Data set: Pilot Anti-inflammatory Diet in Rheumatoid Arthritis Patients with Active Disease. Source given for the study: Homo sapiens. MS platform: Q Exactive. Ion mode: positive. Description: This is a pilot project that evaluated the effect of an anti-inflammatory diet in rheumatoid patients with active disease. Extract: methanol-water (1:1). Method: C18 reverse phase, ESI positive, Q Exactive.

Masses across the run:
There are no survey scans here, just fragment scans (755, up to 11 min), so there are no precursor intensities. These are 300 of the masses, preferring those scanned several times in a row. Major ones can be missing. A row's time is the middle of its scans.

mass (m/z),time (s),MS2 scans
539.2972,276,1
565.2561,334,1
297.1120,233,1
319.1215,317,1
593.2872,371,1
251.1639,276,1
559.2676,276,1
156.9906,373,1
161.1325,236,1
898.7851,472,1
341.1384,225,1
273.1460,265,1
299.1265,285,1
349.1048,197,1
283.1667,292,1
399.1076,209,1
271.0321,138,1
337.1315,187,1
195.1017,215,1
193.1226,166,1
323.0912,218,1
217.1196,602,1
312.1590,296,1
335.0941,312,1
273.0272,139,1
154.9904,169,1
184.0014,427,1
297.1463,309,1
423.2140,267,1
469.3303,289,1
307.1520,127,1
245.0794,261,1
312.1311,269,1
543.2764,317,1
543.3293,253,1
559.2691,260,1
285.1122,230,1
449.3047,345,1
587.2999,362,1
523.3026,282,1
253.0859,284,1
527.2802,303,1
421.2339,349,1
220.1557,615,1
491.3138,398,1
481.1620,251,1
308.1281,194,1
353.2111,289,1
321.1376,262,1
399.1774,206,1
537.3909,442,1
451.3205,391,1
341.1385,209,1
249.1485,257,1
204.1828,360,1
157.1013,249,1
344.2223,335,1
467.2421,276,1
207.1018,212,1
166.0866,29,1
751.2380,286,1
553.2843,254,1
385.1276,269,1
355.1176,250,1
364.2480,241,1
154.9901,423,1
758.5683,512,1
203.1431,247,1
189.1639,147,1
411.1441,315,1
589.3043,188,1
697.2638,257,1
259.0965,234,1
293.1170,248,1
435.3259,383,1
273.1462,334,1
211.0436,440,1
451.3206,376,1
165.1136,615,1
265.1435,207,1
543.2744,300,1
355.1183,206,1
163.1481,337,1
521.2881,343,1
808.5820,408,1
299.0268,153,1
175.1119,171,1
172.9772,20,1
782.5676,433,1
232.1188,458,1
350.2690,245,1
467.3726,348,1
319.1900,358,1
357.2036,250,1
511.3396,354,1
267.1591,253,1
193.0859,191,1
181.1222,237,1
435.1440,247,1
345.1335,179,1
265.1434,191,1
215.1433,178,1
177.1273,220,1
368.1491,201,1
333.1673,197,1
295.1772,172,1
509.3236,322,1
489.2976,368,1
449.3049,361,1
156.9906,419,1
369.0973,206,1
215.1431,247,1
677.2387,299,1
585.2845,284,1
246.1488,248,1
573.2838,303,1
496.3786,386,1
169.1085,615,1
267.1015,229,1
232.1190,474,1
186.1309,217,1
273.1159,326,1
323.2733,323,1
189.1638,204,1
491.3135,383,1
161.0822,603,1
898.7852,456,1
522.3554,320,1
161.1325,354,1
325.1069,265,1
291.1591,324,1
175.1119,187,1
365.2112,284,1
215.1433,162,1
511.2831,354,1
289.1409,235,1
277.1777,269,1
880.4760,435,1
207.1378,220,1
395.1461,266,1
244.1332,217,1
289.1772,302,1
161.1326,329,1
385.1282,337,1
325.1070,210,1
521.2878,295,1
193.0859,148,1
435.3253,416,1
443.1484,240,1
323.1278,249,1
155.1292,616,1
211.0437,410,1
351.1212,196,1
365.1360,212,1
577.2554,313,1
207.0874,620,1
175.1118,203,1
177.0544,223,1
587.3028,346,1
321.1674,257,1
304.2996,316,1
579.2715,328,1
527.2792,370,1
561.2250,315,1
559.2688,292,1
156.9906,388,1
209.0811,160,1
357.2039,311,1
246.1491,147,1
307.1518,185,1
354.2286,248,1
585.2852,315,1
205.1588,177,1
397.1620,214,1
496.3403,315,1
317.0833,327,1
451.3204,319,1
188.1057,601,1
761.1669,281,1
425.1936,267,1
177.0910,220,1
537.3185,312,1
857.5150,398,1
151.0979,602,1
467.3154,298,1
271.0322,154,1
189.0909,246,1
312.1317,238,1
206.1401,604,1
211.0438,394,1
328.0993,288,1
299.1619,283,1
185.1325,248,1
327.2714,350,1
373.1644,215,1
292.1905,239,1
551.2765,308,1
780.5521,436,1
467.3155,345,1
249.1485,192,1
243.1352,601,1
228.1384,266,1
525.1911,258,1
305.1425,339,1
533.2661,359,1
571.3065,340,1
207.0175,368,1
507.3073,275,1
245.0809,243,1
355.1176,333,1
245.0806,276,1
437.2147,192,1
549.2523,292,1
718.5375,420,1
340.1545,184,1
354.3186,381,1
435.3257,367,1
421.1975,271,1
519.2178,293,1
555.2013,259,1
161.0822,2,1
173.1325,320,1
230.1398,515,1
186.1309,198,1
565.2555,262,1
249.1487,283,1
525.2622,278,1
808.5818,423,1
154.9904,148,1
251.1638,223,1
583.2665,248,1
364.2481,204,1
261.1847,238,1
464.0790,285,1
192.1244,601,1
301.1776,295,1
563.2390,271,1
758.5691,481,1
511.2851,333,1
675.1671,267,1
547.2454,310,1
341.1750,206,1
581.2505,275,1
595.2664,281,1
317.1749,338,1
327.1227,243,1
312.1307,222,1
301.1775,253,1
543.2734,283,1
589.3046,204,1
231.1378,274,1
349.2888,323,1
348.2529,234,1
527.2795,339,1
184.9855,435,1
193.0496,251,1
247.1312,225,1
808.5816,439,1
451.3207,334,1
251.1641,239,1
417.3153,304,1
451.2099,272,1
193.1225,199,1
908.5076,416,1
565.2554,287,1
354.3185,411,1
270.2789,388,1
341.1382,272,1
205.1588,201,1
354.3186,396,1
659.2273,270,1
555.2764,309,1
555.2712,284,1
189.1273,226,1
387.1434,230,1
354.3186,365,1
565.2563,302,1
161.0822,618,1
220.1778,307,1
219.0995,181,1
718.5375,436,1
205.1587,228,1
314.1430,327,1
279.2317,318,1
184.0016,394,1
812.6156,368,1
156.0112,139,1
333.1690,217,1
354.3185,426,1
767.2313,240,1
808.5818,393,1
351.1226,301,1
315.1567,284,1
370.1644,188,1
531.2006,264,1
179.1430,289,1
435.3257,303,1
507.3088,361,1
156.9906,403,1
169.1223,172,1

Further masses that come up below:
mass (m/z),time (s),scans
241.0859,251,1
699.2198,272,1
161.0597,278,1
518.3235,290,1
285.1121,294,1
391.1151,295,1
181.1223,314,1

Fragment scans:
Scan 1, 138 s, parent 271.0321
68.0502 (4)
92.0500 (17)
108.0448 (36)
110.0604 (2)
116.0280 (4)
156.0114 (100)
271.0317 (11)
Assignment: [M+H]+, C9H10N4O2S2, c1cc(S(=O)(=O)Nc2nnc(C)s2)ccc1N, sulfamethizole [level 2].
Annotated peaks: 271.0317 = C9H11N4O2S2+ (precursor) | 156.0114 = C6H6NO2S+ from *S(=O)(=O)c1ccc(N)cc1 | 116.0280 = C3H6N3S+ | 110.0604 = C6H8NO+ | 108.0448 = C6H6NO+ | 92.0500 = C6H6N+ from *c1ccc(N)cc1

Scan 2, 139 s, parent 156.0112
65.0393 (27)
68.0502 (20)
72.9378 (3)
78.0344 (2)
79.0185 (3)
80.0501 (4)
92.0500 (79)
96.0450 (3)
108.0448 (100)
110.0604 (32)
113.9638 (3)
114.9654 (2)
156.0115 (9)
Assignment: Likely Sulfanilic acid, Nc1ccc(S(=O)(=O)O)cc1 (C6H7NO3S, [M+H-H2O]+).
Annotated peaks: 156.0115 = C6H6NO2S+ (precursor) | 108.0448 = C6H6NO+ loss of OS | 92.0500 = C6H6N+ from *c1ccc(N)cc1 | 80.0501 = C5H6N+ loss of CO2S | 68.0502 = C4H6N+ loss of C2O2S | 65.0393 = C5H5+ loss of CHNO2S
Ranked candidates for C6H7NO3S [M+H-H2O]+: Sulfanilic acid, Nc1ccc(S(=O)(=O)O)cc1 (0.86) | something else (0.14)

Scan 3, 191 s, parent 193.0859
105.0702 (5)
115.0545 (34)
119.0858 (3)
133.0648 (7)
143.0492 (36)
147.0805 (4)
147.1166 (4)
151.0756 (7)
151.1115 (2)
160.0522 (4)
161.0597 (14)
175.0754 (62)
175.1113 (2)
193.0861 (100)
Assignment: Likely Dehydrozingerone, COc1cc(C=CC(C)=O)ccc1O (C11H12O3, [M+H]+).
Annotated peaks: 193.0861 = C11H13O3+ (precursor) | 175.0754 = C11H11O2+ loss of H2O | 161.0597 = C10H9O2+ loss of CH4O | 151.0756 = C9H11O2+ loss of C2H2O | 147.0805 = C10H11O+ loss of CH2O2 | 143.0492 = C10H7O+ | 133.0648 = C9H9O+ loss of C2H4O2 | 119.0858 = C9H11+ loss of C2H2O3 | 115.0545 = C9H7+ loss of C2H6O3 | 105.0702 = C8H9+ loss of C3H4O3
Ranked candidates for C11H12O3 [M+H]+: Dehydrozingerone, COc1cc(C=CC(C)=O)ccc1O (0.79) | 4-(3-hydroxy-4-methoxyphenyl)but-3-en-2-one, COc1ccc(C=CC(C)=O)cc1O (0.03) | something else (0.18)

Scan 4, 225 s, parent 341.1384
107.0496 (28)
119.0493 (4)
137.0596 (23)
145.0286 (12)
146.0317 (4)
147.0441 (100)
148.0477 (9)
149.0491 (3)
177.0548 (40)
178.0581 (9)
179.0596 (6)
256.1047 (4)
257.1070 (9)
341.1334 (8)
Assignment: [M+H]+ of C20H20O5; a weak lead is COc1cc(C=CC(=O)CC(=O)CCc2ccc(O)cc2)ccc1O or something close to it.
Annotated peaks: 177.0548 = C10H9O3+ | 147.0441 = C9H7O2+ | 145.0286 = C9H5O2+ | 137.0596 = C8H9O2+ | 119.0493 = C8H7O+ | 107.0496 = C7H7O+
Ranked candidates for C20H20O5 [M+H]+: COc1cc(C=CC(=O)CC(=O)CCc2ccc(O)cc2)ccc1O (0.32) | something else (0.68)

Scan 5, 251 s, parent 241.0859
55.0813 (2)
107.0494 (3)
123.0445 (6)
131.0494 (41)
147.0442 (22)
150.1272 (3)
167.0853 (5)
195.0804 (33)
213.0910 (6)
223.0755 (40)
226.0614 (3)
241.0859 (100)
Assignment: [M+H]+ of C15H12O3; best candidate, uncertain: Phenoxodiol, Oc1ccc(C2=Cc3ccc(O)cc3OC2)cc1.
Annotated peaks: 241.0859 = C15H13O3+ (precursor) | 223.0755 = C15H11O2+ loss of H2O | 213.0910 = C14H13O2+ loss of CO | 195.0804 = C14H11O+ loss of CH2O2 | 167.0853 = C13H11+ loss of C2H2O3 | 147.0442 = C9H7O2+ loss of C6H6O | 131.0494 = C9H7O+ | 123.0445 = C7H7O2+ | 107.0494 = C7H7O+
Ranked candidates for C15H12O3 [M+H]+: Phenoxodiol, Oc1ccc(C2=Cc3ccc(O)cc3OC2)cc1 (0.65) | 2-(4-hydroxyphenyl)-4H-chromen-7-ol, Oc1ccc(C2=CCc3ccc(O)cc3O2)cc1 (0.11) | 5-[3-(4-hydroxyphenyl)propa-1,2-dienyl]benzene-1,3-diol, Oc1ccc(C=C=Cc2cc(O)cc(O)c2)cc1 (0.05) | 4-(2H-chromen-3-yl)benzene-1,3-diol, Oc1ccc(C2=Cc3ccccc3OC2)c(O)c1 (0.04) | 2-(3-hydroxyphenyl)-2H-chromen-7-ol, Oc1cccc(C2C=Cc3ccc(O)cc3O2)c1 (0.03) | something else (0.12)

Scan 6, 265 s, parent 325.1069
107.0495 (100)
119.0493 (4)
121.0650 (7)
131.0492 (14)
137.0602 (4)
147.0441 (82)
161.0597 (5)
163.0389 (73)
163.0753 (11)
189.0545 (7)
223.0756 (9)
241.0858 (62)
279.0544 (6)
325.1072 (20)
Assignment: [M+H]+ of C19H16O5; a weak lead is O=C(C=Cc1ccc(O)cc1)CC(=O)C=Cc1ccc(O)c(O)c1 or something close to it.
Annotated peaks: 325.1072 = C19H17O5+ (precursor) | 241.0858 = C15H13O3+ loss of C4H4O2 | 223.0756 = C15H11O2+ | 189.0545 = C11H9O3+ | 163.0753 = C10H11O2+ | 163.0389 = C9H7O3+ | 161.0597 = C10H9O2+ | 147.0441 = C9H7O2+ | 137.0602 = C8H9O2+ | 131.0492 = C9H7O+ | 121.0650 = C8H9O+ | 119.0493 = C8H7O+ | 107.0495 = C7H7O+
Ranked candidates for C19H16O5 [M+H]+: O=C(C=Cc1ccc(O)cc1)CC(=O)C=Cc1ccc(O)c(O)c1 (0.32) | O=C(C=Cc1ccccc1O)C=C(O)C=Cc1ccc(O)c(O)c1 (0.06) | O=C(C=Cc1ccc(O)cc1)CC(=O)C=Cc1c(O)cccc1O (0.04) | something else (0.58)

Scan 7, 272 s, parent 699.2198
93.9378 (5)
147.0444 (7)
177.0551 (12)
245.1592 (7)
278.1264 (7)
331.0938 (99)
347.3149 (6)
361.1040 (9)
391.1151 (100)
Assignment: Likely Demethoxycurcumin, COc1cc(C=CC(=O)CC(=O)C=Cc2ccc(O)cc2)ccc1O (C20H18O5, [2M+Na]+). This ion alone may not settle the call.
Annotated peaks: 391.1151 = C21H20NaO6+ | 361.1040 = C20H18NaO5+ | 331.0938 = C19H16NaO4+ | 177.0551 = C10H9O3+ feruloyl acylium | 147.0444 = C9H7O2+ coumaroyl acylium

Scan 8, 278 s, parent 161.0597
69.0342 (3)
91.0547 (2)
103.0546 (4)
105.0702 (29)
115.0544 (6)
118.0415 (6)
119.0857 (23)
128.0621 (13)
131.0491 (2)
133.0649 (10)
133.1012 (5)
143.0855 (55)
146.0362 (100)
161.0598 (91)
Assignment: [M+H-H2O]+ of C10H10O3; best candidate, uncertain: 2-Methoxycinnamic acid, COc1ccccc1C=CC(=O)O.
Annotated peaks: 161.0598 = C10H9O2+ (precursor) | 146.0362 = C9H6O2+• | 133.0649 = C9H9O+ loss of CO | 115.0544 = C9H7+ loss of CH2O2 | 105.0702 = C8H9+ loss of C2O2 | 103.0546 = C8H7+ loss of C2H2O2
Ranked candidates for C10H10O3 [M+H-H2O]+: 2-Methoxycinnamic acid, COc1ccccc1C=CC(=O)O (0.62) | Coniferyl aldehyde, COc1cc(C=CC=O)ccc1O (0.08) | 2-ethenyl-6-methoxybenzoic acid, C=Cc1cccc(OC)c1C(=O)O (0.03) | 3-(methoxymethylidene)-1-benzofuran-2-ol, COC=C1c2ccccc2OC1O (0.03) | something else (0.24)

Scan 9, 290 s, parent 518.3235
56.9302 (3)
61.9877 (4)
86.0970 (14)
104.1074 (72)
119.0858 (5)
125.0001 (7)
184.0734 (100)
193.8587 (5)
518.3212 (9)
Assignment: Fragments are those of a lysophosphatidylcholine. Mass fits LPC 18:3, C26H48NO7P, as [M+H]+.
Annotated peaks: 518.3212 = C26H49NO7P+ (precursor) | 184.0734 = C5H15NO4P+ | 125.0001 = C2H6O4P+ | 119.0858 = C9H11+ | 104.1074 = C5H14NO+ | 86.0970 = C5H12N+

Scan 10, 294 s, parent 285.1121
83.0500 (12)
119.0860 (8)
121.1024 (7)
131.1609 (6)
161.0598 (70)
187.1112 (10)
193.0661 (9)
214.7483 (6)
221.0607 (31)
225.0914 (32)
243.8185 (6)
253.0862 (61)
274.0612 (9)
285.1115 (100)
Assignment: [M+H-H2O]+ of C17H18O5; a weak lead is guaiacyl chalcone, COc1cc(C=CC(O)c2ccc(O)c(OC)c2)ccc1O or something close to it.
Annotated peaks: 285.1115 = C17H17O4+ (precursor) | 253.0862 = C16H13O3+ loss of CH4O | 225.0914 = C15H13O2+ loss of C2H4O2 | 221.0607 = C15H9O2+ | 193.0661 = C14H9O+ loss of C3H8O3 | 187.1112 = C13H15O+ loss of C4H2O3 | 161.0598 = C10H9O2+ | 119.0860 = C9H11+ | 83.0500 = C5H7O+
Ranked candidates: guaiacyl chalcone, COc1cc(C=CC(O)c2ccc(O)c(OC)c2)ccc1O as [M+H-H2O]+ (0.38) | COc1cc(C=C=Cc2ccc(O)c(OC)c2)ccc1O as [M+H]+ (0.04) | something else (0.58)

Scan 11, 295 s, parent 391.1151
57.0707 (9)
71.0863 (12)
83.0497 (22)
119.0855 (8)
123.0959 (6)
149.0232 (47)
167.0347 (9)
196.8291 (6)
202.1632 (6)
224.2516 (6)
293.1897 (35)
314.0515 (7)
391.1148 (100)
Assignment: [M+Na]+ of C21H20O6; best candidate, uncertain: curcumin, COc1cc(C=CC(=O)CC(=O)C=Cc2ccc(O)c(OC)c2)ccc1O.
Annotated peaks: 391.1148 = C21H20NaO6+ (precursor) | 167.0347 = C8H7O4+ | 149.0232 = C8H5O3+ | 119.0855 = C9H11+ | 83.0497 = C5H7O+ | 71.0863 = C5H11+ | 57.0707 = C4H9+
Ranked candidates for C21H20O6 [M+Na]+: curcumin, COc1cc(C=CC(=O)CC(=O)C=Cc2ccc(O)c(OC)c2)ccc1O (0.67) | something else (0.33)

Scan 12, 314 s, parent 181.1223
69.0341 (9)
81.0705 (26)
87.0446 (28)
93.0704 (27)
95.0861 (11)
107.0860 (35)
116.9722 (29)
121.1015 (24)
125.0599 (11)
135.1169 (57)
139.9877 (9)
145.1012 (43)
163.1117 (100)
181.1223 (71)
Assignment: Neutral formula C11H16O2 ([M+H]+); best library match Dihydroactinidiolide, SMILES CC1(C)CCCC2(C)OC(=O)C=C12.
Annotated peaks: 181.1223 = C11H17O2+ (precursor) | 163.1117 = C11H15O+ loss of H2O | 145.1012 = C11H13+ loss of 2 H2O | 135.1169 = C10H15+ loss of CH2O2 | 125.0599 = C7H9O2+ loss of C4H8 | 121.1015 = C9H13+ loss of C2H4O2 | 107.0860 = C8H11+ loss of C3H6O2 | 95.0861 = C7H11+ loss of C4H6O2 | 93.0704 = C7H9+ loss of C4H8O2 | 81.0705 = C6H9+ | 69.0341 = C4H5O+

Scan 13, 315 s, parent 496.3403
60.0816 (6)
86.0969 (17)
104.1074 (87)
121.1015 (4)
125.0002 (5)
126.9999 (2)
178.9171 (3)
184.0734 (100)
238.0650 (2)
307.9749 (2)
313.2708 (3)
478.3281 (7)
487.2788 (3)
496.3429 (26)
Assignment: Fragments are those of a lysophosphatidylcholine. Mass fits LPC 16:0, C24H50NO7P, as [M+H]+. Branching and the place of the chain on the backbone are not determined.
Annotated peaks: 496.3429 = C24H51NO7P+ (precursor) | 478.3281 = C24H49NO6P+ loss of H2O | 184.0734 = C5H15NO4P+ | 125.0002 = C2H6O4P+ | 121.1015 = C9H13+ | 104.1074 = C5H14NO+ | 86.0969 = C5H12N+ | 60.0816 = C3H10N+

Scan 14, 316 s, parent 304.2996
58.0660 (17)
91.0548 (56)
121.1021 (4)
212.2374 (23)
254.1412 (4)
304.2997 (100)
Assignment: [M]+ of C21H38N: Benzododecinium, CCCCCCCCCCCC[N+](C)(C)Cc1ccccc1, or an isomer much like it.
Annotated peaks: 304.2997 = C21H38N+ (precursor) | 212.2374 = C14H30N+ loss of C7H8 | 121.1021 = C9H13+ | 91.0548 = C7H7+ | 58.0660 = C3H8N+

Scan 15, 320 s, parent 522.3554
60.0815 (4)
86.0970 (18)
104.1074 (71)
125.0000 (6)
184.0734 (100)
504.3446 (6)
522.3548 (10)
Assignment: [M+H]+ of LPC 18:1, C26H52NO7P (rule-based lipid annotation).
Annotated peaks: 522.3548 = C26H53NO7P+ (precursor) | 504.3446 = C26H51NO6P+ loss of H2O | 184.0734 = C5H15NO4P+ | 125.0000 = C2H6O4P+ | 104.1074 = C5H14NO+ | 86.0970 = C5H12N+

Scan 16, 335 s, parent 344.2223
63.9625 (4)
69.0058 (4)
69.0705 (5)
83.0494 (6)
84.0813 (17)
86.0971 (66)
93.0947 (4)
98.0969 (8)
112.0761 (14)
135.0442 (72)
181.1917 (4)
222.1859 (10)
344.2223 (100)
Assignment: Piperolein B, C21H29NO3, [M+H]+, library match (level 2). SMILES C(C=Cc1ccc2c(c1)OCO2)CCCCCC(=O)N1CCCCC1.
Annotated peaks: 344.2223 = C21H30NO3+ (precursor) | 222.1859 = C14H24NO+ from *C=CCCCCCCC(=O)N1CCCCC1 | 135.0442 = C8H7O2+ | 112.0761 = C6H10NO+ from *C(=O)N1CCCCC1 | 98.0969 = C6H12N+ | 86.0971 = C5H12N+ from *N1CCCCC1 | 84.0813 = C5H10N+ tetrahydropyridinium (piperidine type) | 69.0705 = C5H9+

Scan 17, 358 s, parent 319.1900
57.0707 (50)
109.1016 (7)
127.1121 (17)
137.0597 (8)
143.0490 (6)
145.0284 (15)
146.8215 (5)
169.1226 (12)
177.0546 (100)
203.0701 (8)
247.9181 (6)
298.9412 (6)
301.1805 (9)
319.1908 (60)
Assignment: [M+H]+ of C19H26O4; a weak lead is CCCCCCCC(O)=CC(=O)C=Cc1ccc(O)c(OC)c1 or something close to it.
Annotated peaks: 319.1908 = C19H27O4+ (precursor) | 301.1805 = C19H25O3+ loss of H2O | 203.0701 = C12H11O3+ | 177.0546 = C10H9O3+ | 169.1226 = C10H17O2+ | 145.0284 = C9H5O2+ | 143.0490 = C10H7O+ | 137.0597 = C8H9O2+ | 127.1121 = C8H15O+ | 109.1016 = C8H13+ | 57.0707 = C4H9+
Ranked candidates for C19H26O4 [M+H]+: CCCCCCCC(O)=CC(=O)C=Cc1ccc(O)c(OC)c1 (0.44) | something else (0.56)

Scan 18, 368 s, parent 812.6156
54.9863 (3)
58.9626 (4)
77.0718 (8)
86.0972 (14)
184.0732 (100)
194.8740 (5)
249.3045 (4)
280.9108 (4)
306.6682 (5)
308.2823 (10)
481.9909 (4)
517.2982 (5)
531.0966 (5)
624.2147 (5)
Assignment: Level 3: PC 38:3 | C46H86NO8P | [M+H]+.
Annotated peaks: 184.0732 = C5H15NO4P+ | 86.0972 = C5H12N+

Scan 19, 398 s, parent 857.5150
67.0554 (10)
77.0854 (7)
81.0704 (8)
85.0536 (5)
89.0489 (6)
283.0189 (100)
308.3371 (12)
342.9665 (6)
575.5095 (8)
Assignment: Probably PI 34:2, C43H79O13P, as [M+Na]+.
Annotated peaks: 342.9665 = C6H9NaO13P+ | 283.0189 = C6H13NaO9P+ | 81.0704 = C6H9+

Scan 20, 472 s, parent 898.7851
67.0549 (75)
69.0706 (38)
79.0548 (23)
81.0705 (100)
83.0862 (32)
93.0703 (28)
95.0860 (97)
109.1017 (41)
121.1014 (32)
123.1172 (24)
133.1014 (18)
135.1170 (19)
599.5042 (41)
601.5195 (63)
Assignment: Lipid: TG 54:5 (C57H100O6, [M+NH4]+).
Annotated peaks: 601.5195 = C39H69O4+ | 599.5042 = C39H67O4+ | 135.1170 = C10H15+ | 133.1014 = C10H13+ | 123.1172 = C9H15+ | 121.1014 = C9H13+ | 109.1017 = C8H13+ | 95.0860 = C7H11+ | 93.0703 = C7H9+ | 83.0862 = C6H11+ | 81.0705 = C6H9+ | 79.0548 = C6H7+ | 69.0706 = C5H9+ | 67.0549 = C5H7+

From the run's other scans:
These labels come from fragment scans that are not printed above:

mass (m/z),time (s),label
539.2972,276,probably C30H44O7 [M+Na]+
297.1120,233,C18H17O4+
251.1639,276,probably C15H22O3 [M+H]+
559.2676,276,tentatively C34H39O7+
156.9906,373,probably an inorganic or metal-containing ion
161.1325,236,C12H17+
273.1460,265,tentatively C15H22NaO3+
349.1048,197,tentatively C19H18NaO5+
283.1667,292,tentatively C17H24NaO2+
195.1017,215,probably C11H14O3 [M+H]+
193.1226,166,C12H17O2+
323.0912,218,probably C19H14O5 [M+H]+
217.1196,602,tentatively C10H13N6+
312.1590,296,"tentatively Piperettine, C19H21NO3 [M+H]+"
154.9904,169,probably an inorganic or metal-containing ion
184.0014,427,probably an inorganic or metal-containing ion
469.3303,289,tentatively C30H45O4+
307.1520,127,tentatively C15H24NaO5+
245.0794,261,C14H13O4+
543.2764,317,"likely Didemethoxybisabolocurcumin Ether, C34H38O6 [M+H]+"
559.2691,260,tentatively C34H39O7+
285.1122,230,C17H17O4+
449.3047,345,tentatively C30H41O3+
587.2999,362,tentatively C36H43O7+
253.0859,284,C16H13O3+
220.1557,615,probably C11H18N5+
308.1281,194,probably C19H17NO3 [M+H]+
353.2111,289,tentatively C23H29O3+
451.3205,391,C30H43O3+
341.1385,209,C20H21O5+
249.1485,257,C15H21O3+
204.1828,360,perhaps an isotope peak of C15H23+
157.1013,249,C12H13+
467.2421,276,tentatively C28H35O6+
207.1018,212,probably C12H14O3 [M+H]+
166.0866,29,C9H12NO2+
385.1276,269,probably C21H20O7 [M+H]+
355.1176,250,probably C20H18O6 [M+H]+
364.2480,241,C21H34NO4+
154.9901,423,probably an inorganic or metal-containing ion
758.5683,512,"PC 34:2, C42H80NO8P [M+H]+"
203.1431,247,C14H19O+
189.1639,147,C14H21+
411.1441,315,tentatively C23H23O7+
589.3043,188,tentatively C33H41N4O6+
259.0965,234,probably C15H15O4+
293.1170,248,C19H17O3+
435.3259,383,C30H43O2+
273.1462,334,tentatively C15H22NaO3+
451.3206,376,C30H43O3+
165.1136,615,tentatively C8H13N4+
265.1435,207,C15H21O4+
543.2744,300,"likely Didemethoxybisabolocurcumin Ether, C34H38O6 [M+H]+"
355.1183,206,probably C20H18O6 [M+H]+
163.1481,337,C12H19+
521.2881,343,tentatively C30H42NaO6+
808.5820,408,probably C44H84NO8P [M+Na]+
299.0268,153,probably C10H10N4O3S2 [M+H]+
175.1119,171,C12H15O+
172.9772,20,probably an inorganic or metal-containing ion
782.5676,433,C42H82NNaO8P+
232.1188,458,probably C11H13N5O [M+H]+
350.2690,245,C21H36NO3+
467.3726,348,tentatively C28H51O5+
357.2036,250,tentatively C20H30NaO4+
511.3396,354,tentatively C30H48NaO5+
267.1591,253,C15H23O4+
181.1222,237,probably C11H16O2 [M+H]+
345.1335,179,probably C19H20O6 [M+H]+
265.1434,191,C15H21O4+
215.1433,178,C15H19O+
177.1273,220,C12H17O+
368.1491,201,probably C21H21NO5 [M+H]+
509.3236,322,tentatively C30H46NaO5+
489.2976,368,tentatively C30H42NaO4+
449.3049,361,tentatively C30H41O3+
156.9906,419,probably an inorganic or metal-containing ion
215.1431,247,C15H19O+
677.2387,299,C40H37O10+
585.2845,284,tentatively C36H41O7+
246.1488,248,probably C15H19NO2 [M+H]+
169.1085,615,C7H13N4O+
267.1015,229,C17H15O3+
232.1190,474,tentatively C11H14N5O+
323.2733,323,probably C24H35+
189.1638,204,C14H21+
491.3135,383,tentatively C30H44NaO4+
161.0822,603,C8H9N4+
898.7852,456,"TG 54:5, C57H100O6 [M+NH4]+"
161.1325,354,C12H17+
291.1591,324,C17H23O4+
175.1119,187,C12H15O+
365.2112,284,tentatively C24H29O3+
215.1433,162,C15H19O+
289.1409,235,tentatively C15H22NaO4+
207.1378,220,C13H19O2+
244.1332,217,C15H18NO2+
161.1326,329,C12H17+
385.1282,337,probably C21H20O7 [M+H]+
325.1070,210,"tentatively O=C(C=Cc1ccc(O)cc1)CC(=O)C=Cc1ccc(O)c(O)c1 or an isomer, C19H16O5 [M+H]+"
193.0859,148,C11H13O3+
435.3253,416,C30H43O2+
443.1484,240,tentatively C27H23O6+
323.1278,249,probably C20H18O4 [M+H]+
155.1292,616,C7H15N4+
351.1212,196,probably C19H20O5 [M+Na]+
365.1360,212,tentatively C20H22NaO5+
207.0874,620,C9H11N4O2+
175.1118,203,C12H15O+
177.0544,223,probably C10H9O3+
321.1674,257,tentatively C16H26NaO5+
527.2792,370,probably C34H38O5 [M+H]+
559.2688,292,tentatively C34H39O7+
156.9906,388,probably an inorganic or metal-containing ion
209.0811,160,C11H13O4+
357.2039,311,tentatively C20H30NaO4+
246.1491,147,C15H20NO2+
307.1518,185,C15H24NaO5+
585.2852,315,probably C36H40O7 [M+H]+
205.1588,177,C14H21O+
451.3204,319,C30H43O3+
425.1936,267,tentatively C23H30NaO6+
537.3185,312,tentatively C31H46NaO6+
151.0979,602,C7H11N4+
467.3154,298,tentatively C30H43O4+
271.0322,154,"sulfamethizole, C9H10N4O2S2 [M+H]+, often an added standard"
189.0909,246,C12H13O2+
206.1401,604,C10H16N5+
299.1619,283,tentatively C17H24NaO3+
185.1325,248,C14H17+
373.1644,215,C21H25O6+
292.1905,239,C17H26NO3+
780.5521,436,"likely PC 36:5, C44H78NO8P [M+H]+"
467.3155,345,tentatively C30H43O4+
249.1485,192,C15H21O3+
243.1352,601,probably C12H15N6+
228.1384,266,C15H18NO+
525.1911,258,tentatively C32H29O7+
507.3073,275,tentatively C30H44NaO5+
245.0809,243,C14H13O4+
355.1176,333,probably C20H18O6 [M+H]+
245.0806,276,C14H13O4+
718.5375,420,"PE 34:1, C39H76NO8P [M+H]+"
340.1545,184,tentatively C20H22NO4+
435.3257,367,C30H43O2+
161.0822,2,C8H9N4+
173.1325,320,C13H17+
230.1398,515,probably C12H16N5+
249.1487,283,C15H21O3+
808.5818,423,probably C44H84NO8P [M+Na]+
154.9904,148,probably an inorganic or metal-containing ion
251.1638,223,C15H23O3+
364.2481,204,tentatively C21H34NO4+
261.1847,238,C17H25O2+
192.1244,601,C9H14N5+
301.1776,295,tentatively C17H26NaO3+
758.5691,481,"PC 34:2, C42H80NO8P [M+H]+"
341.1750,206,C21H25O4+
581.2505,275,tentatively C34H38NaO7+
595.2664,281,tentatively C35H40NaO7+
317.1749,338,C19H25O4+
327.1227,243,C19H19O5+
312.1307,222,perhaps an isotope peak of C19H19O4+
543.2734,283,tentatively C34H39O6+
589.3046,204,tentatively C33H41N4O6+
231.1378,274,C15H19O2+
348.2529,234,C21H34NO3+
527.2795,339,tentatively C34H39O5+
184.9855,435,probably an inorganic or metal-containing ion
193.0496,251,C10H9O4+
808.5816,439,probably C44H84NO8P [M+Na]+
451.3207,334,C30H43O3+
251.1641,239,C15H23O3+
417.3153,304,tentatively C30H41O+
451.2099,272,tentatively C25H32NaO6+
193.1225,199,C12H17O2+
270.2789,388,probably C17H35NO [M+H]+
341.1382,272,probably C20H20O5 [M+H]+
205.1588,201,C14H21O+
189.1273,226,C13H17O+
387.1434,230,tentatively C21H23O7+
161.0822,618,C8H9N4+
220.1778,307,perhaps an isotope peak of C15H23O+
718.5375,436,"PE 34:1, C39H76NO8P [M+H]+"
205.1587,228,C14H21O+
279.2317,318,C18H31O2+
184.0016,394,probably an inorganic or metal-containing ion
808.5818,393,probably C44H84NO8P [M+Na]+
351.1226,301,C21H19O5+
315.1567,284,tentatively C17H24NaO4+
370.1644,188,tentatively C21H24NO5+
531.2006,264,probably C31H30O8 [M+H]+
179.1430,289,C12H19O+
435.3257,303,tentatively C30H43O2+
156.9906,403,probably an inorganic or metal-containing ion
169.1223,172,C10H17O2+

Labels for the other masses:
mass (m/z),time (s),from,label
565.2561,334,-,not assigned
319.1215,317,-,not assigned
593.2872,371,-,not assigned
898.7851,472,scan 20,"TG 54:5, C57H100O6 [M+NH4]+"
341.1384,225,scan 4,"tentatively COc1cc(C=CC(=O)CC(=O)CCc2ccc(O)cc2)ccc1O or an isomer, C20H20O5 [M+H]+"
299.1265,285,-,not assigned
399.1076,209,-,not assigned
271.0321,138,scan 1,"putatively sulfamethizole, C9H10N4O2S2 [M+H]+, often an added standard"
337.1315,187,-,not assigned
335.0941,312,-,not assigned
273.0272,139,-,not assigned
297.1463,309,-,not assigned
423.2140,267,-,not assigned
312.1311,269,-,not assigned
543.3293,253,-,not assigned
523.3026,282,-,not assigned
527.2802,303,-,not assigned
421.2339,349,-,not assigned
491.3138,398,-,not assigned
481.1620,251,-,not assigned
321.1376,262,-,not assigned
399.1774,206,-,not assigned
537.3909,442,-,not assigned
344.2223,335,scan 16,"putatively Piperolein B, C21H29NO3 [M+H]+"
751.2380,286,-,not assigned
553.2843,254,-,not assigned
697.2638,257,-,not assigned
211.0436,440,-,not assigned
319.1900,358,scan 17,"tentatively CCCCCCCC(O)=CC(=O)C=Cc1ccc(O)c(OC)c1 or an isomer, C19H26O4 [M+H]+"
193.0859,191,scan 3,"likely Dehydrozingerone, C11H12O3 [M+H]+"
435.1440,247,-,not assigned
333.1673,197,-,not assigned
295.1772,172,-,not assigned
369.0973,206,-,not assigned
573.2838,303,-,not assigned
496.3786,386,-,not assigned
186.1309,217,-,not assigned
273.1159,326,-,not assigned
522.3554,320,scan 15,"LPC 18:1, C26H52NO7P [M+H]+"
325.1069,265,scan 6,"tentatively O=C(C=Cc1ccc(O)cc1)CC(=O)C=Cc1ccc(O)c(O)c1 or an isomer, C19H16O5 [M+H]+"
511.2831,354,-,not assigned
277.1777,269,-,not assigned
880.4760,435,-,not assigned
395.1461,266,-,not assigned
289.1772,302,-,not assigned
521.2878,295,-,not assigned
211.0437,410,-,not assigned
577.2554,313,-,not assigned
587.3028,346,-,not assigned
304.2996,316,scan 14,"Benzododecinium or an isomer, C21H38N [M]+, usually a lab contaminant"
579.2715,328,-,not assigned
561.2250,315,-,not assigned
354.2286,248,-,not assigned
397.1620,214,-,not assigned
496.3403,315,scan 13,"LPC 16:0, C24H50NO7P [M+H]+"
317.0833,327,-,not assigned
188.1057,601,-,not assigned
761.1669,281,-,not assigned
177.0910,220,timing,probably [M+H-H2O]+ of the molecule that gives 195.1017 (C11H14O3)
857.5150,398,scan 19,"likely PI 34:2, C43H79O13P [M+Na]+"
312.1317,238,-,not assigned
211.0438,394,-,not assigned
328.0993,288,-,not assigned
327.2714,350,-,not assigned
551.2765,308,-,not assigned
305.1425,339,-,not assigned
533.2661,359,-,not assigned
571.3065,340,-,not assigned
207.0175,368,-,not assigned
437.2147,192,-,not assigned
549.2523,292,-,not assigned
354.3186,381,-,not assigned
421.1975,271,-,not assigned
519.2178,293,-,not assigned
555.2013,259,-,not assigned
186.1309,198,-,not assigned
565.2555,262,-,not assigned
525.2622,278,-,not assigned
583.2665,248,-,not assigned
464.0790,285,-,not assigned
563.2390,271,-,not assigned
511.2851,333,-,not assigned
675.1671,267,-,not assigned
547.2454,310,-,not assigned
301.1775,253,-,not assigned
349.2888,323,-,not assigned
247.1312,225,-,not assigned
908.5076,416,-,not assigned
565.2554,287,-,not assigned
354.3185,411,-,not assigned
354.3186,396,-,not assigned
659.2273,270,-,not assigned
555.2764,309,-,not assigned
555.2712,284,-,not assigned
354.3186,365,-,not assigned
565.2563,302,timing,probably [M+Na]+ of the molecule that gives 543.2744 (likely Didemethoxybisabolocurcumin Ether)
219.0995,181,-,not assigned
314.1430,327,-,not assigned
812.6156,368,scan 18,"PC 38:3, C46H86NO8P [M+H]+"
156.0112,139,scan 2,"likely Sulfanilic acid, C6H7NO3S [M+H-H2O]+, usually a lab contaminant"
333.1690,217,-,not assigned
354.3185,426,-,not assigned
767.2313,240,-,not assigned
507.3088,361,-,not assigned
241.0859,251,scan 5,"tentatively Phenoxodiol, C15H12O3 [M+H]+"
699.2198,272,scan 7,"likely Demethoxycurcumin, C20H18O5 [2M+Na]+"
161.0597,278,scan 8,"tentatively 2-Methoxycinnamic acid, C10H10O3 [M+H-H2O]+"
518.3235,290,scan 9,"LPC 18:3, C26H48NO7P [M+H]+"
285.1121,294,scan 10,"tentatively guaiacyl chalcone or an isomer, C17H18O5 [M+H-H2O]+"
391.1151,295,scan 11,"tentatively curcumin, C21H20O6 [M+Na]+"
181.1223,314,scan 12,"putatively Dihydroactinidiolide, C11H16O2 [M+H]+"

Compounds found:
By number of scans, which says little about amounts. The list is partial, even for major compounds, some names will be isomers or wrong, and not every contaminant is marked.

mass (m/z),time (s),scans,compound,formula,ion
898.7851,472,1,TG 54:5,C57H100O6,[M+NH4]+
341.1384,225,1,tentatively COc1cc(C=CC(=O)CC(=O)CCc2ccc(O)cc2)ccc1O or an isomer,C20H20O5,[M+H]+
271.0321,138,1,"putatively sulfamethizole, often an added standard",C9H10N4O2S2,[M+H]+
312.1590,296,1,tentatively Piperettine,C19H21NO3,[M+H]+
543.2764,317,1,likely Didemethoxybisabolocurcumin Ether,C34H38O6,[M+H]+
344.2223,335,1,putatively Piperolein B,C21H29NO3,[M+H]+
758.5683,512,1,PC 34:2,C42H80NO8P,[M+H]+
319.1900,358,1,tentatively CCCCCCCC(O)=CC(=O)C=Cc1ccc(O)c(OC)c1 or an isomer,C19H26O4,[M+H]+
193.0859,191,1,likely Dehydrozingerone,C11H12O3,[M+H]+
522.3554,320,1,LPC 18:1,C26H52NO7P,[M+H]+
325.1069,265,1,tentatively O=C(C=Cc1ccc(O)cc1)CC(=O)C=Cc1ccc(O)c(O)c1 or an isomer,C19H16O5,[M+H]+
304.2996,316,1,"Benzododecinium or an isomer, usually a lab contaminant",C21H38N,[M]+
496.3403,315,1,LPC 16:0,C24H50NO7P,[M+H]+
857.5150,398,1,likely PI 34:2,C43H79O13P,[M+Na]+
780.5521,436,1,likely PC 36:5,C44H78NO8P,[M+H]+
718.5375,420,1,PE 34:1,C39H76NO8P,[M+H]+
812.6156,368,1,PC 38:3,C46H86NO8P,[M+H]+
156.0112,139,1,"likely Sulfanilic acid, usually a lab contaminant",C6H7NO3S,[M+H-H2O]+
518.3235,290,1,LPC 18:3,C26H48NO7P,[M+H]+
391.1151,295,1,tentatively curcumin,C21H20O6,[M+Na]+
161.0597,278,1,tentatively 2-Methoxycinnamic acid,C10H10O3,[M+H-H2O]+
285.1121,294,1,tentatively guaiacyl chalcone or an isomer,C17H18O5,[M+H-H2O]+
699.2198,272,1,likely Demethoxycurcumin,C20H18O5,[2M+Na]+
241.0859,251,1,tentatively Phenoxodiol,C15H12O3,[M+H]+
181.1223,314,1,putatively Dihydroactinidiolide,C11H16O2,[M+H]+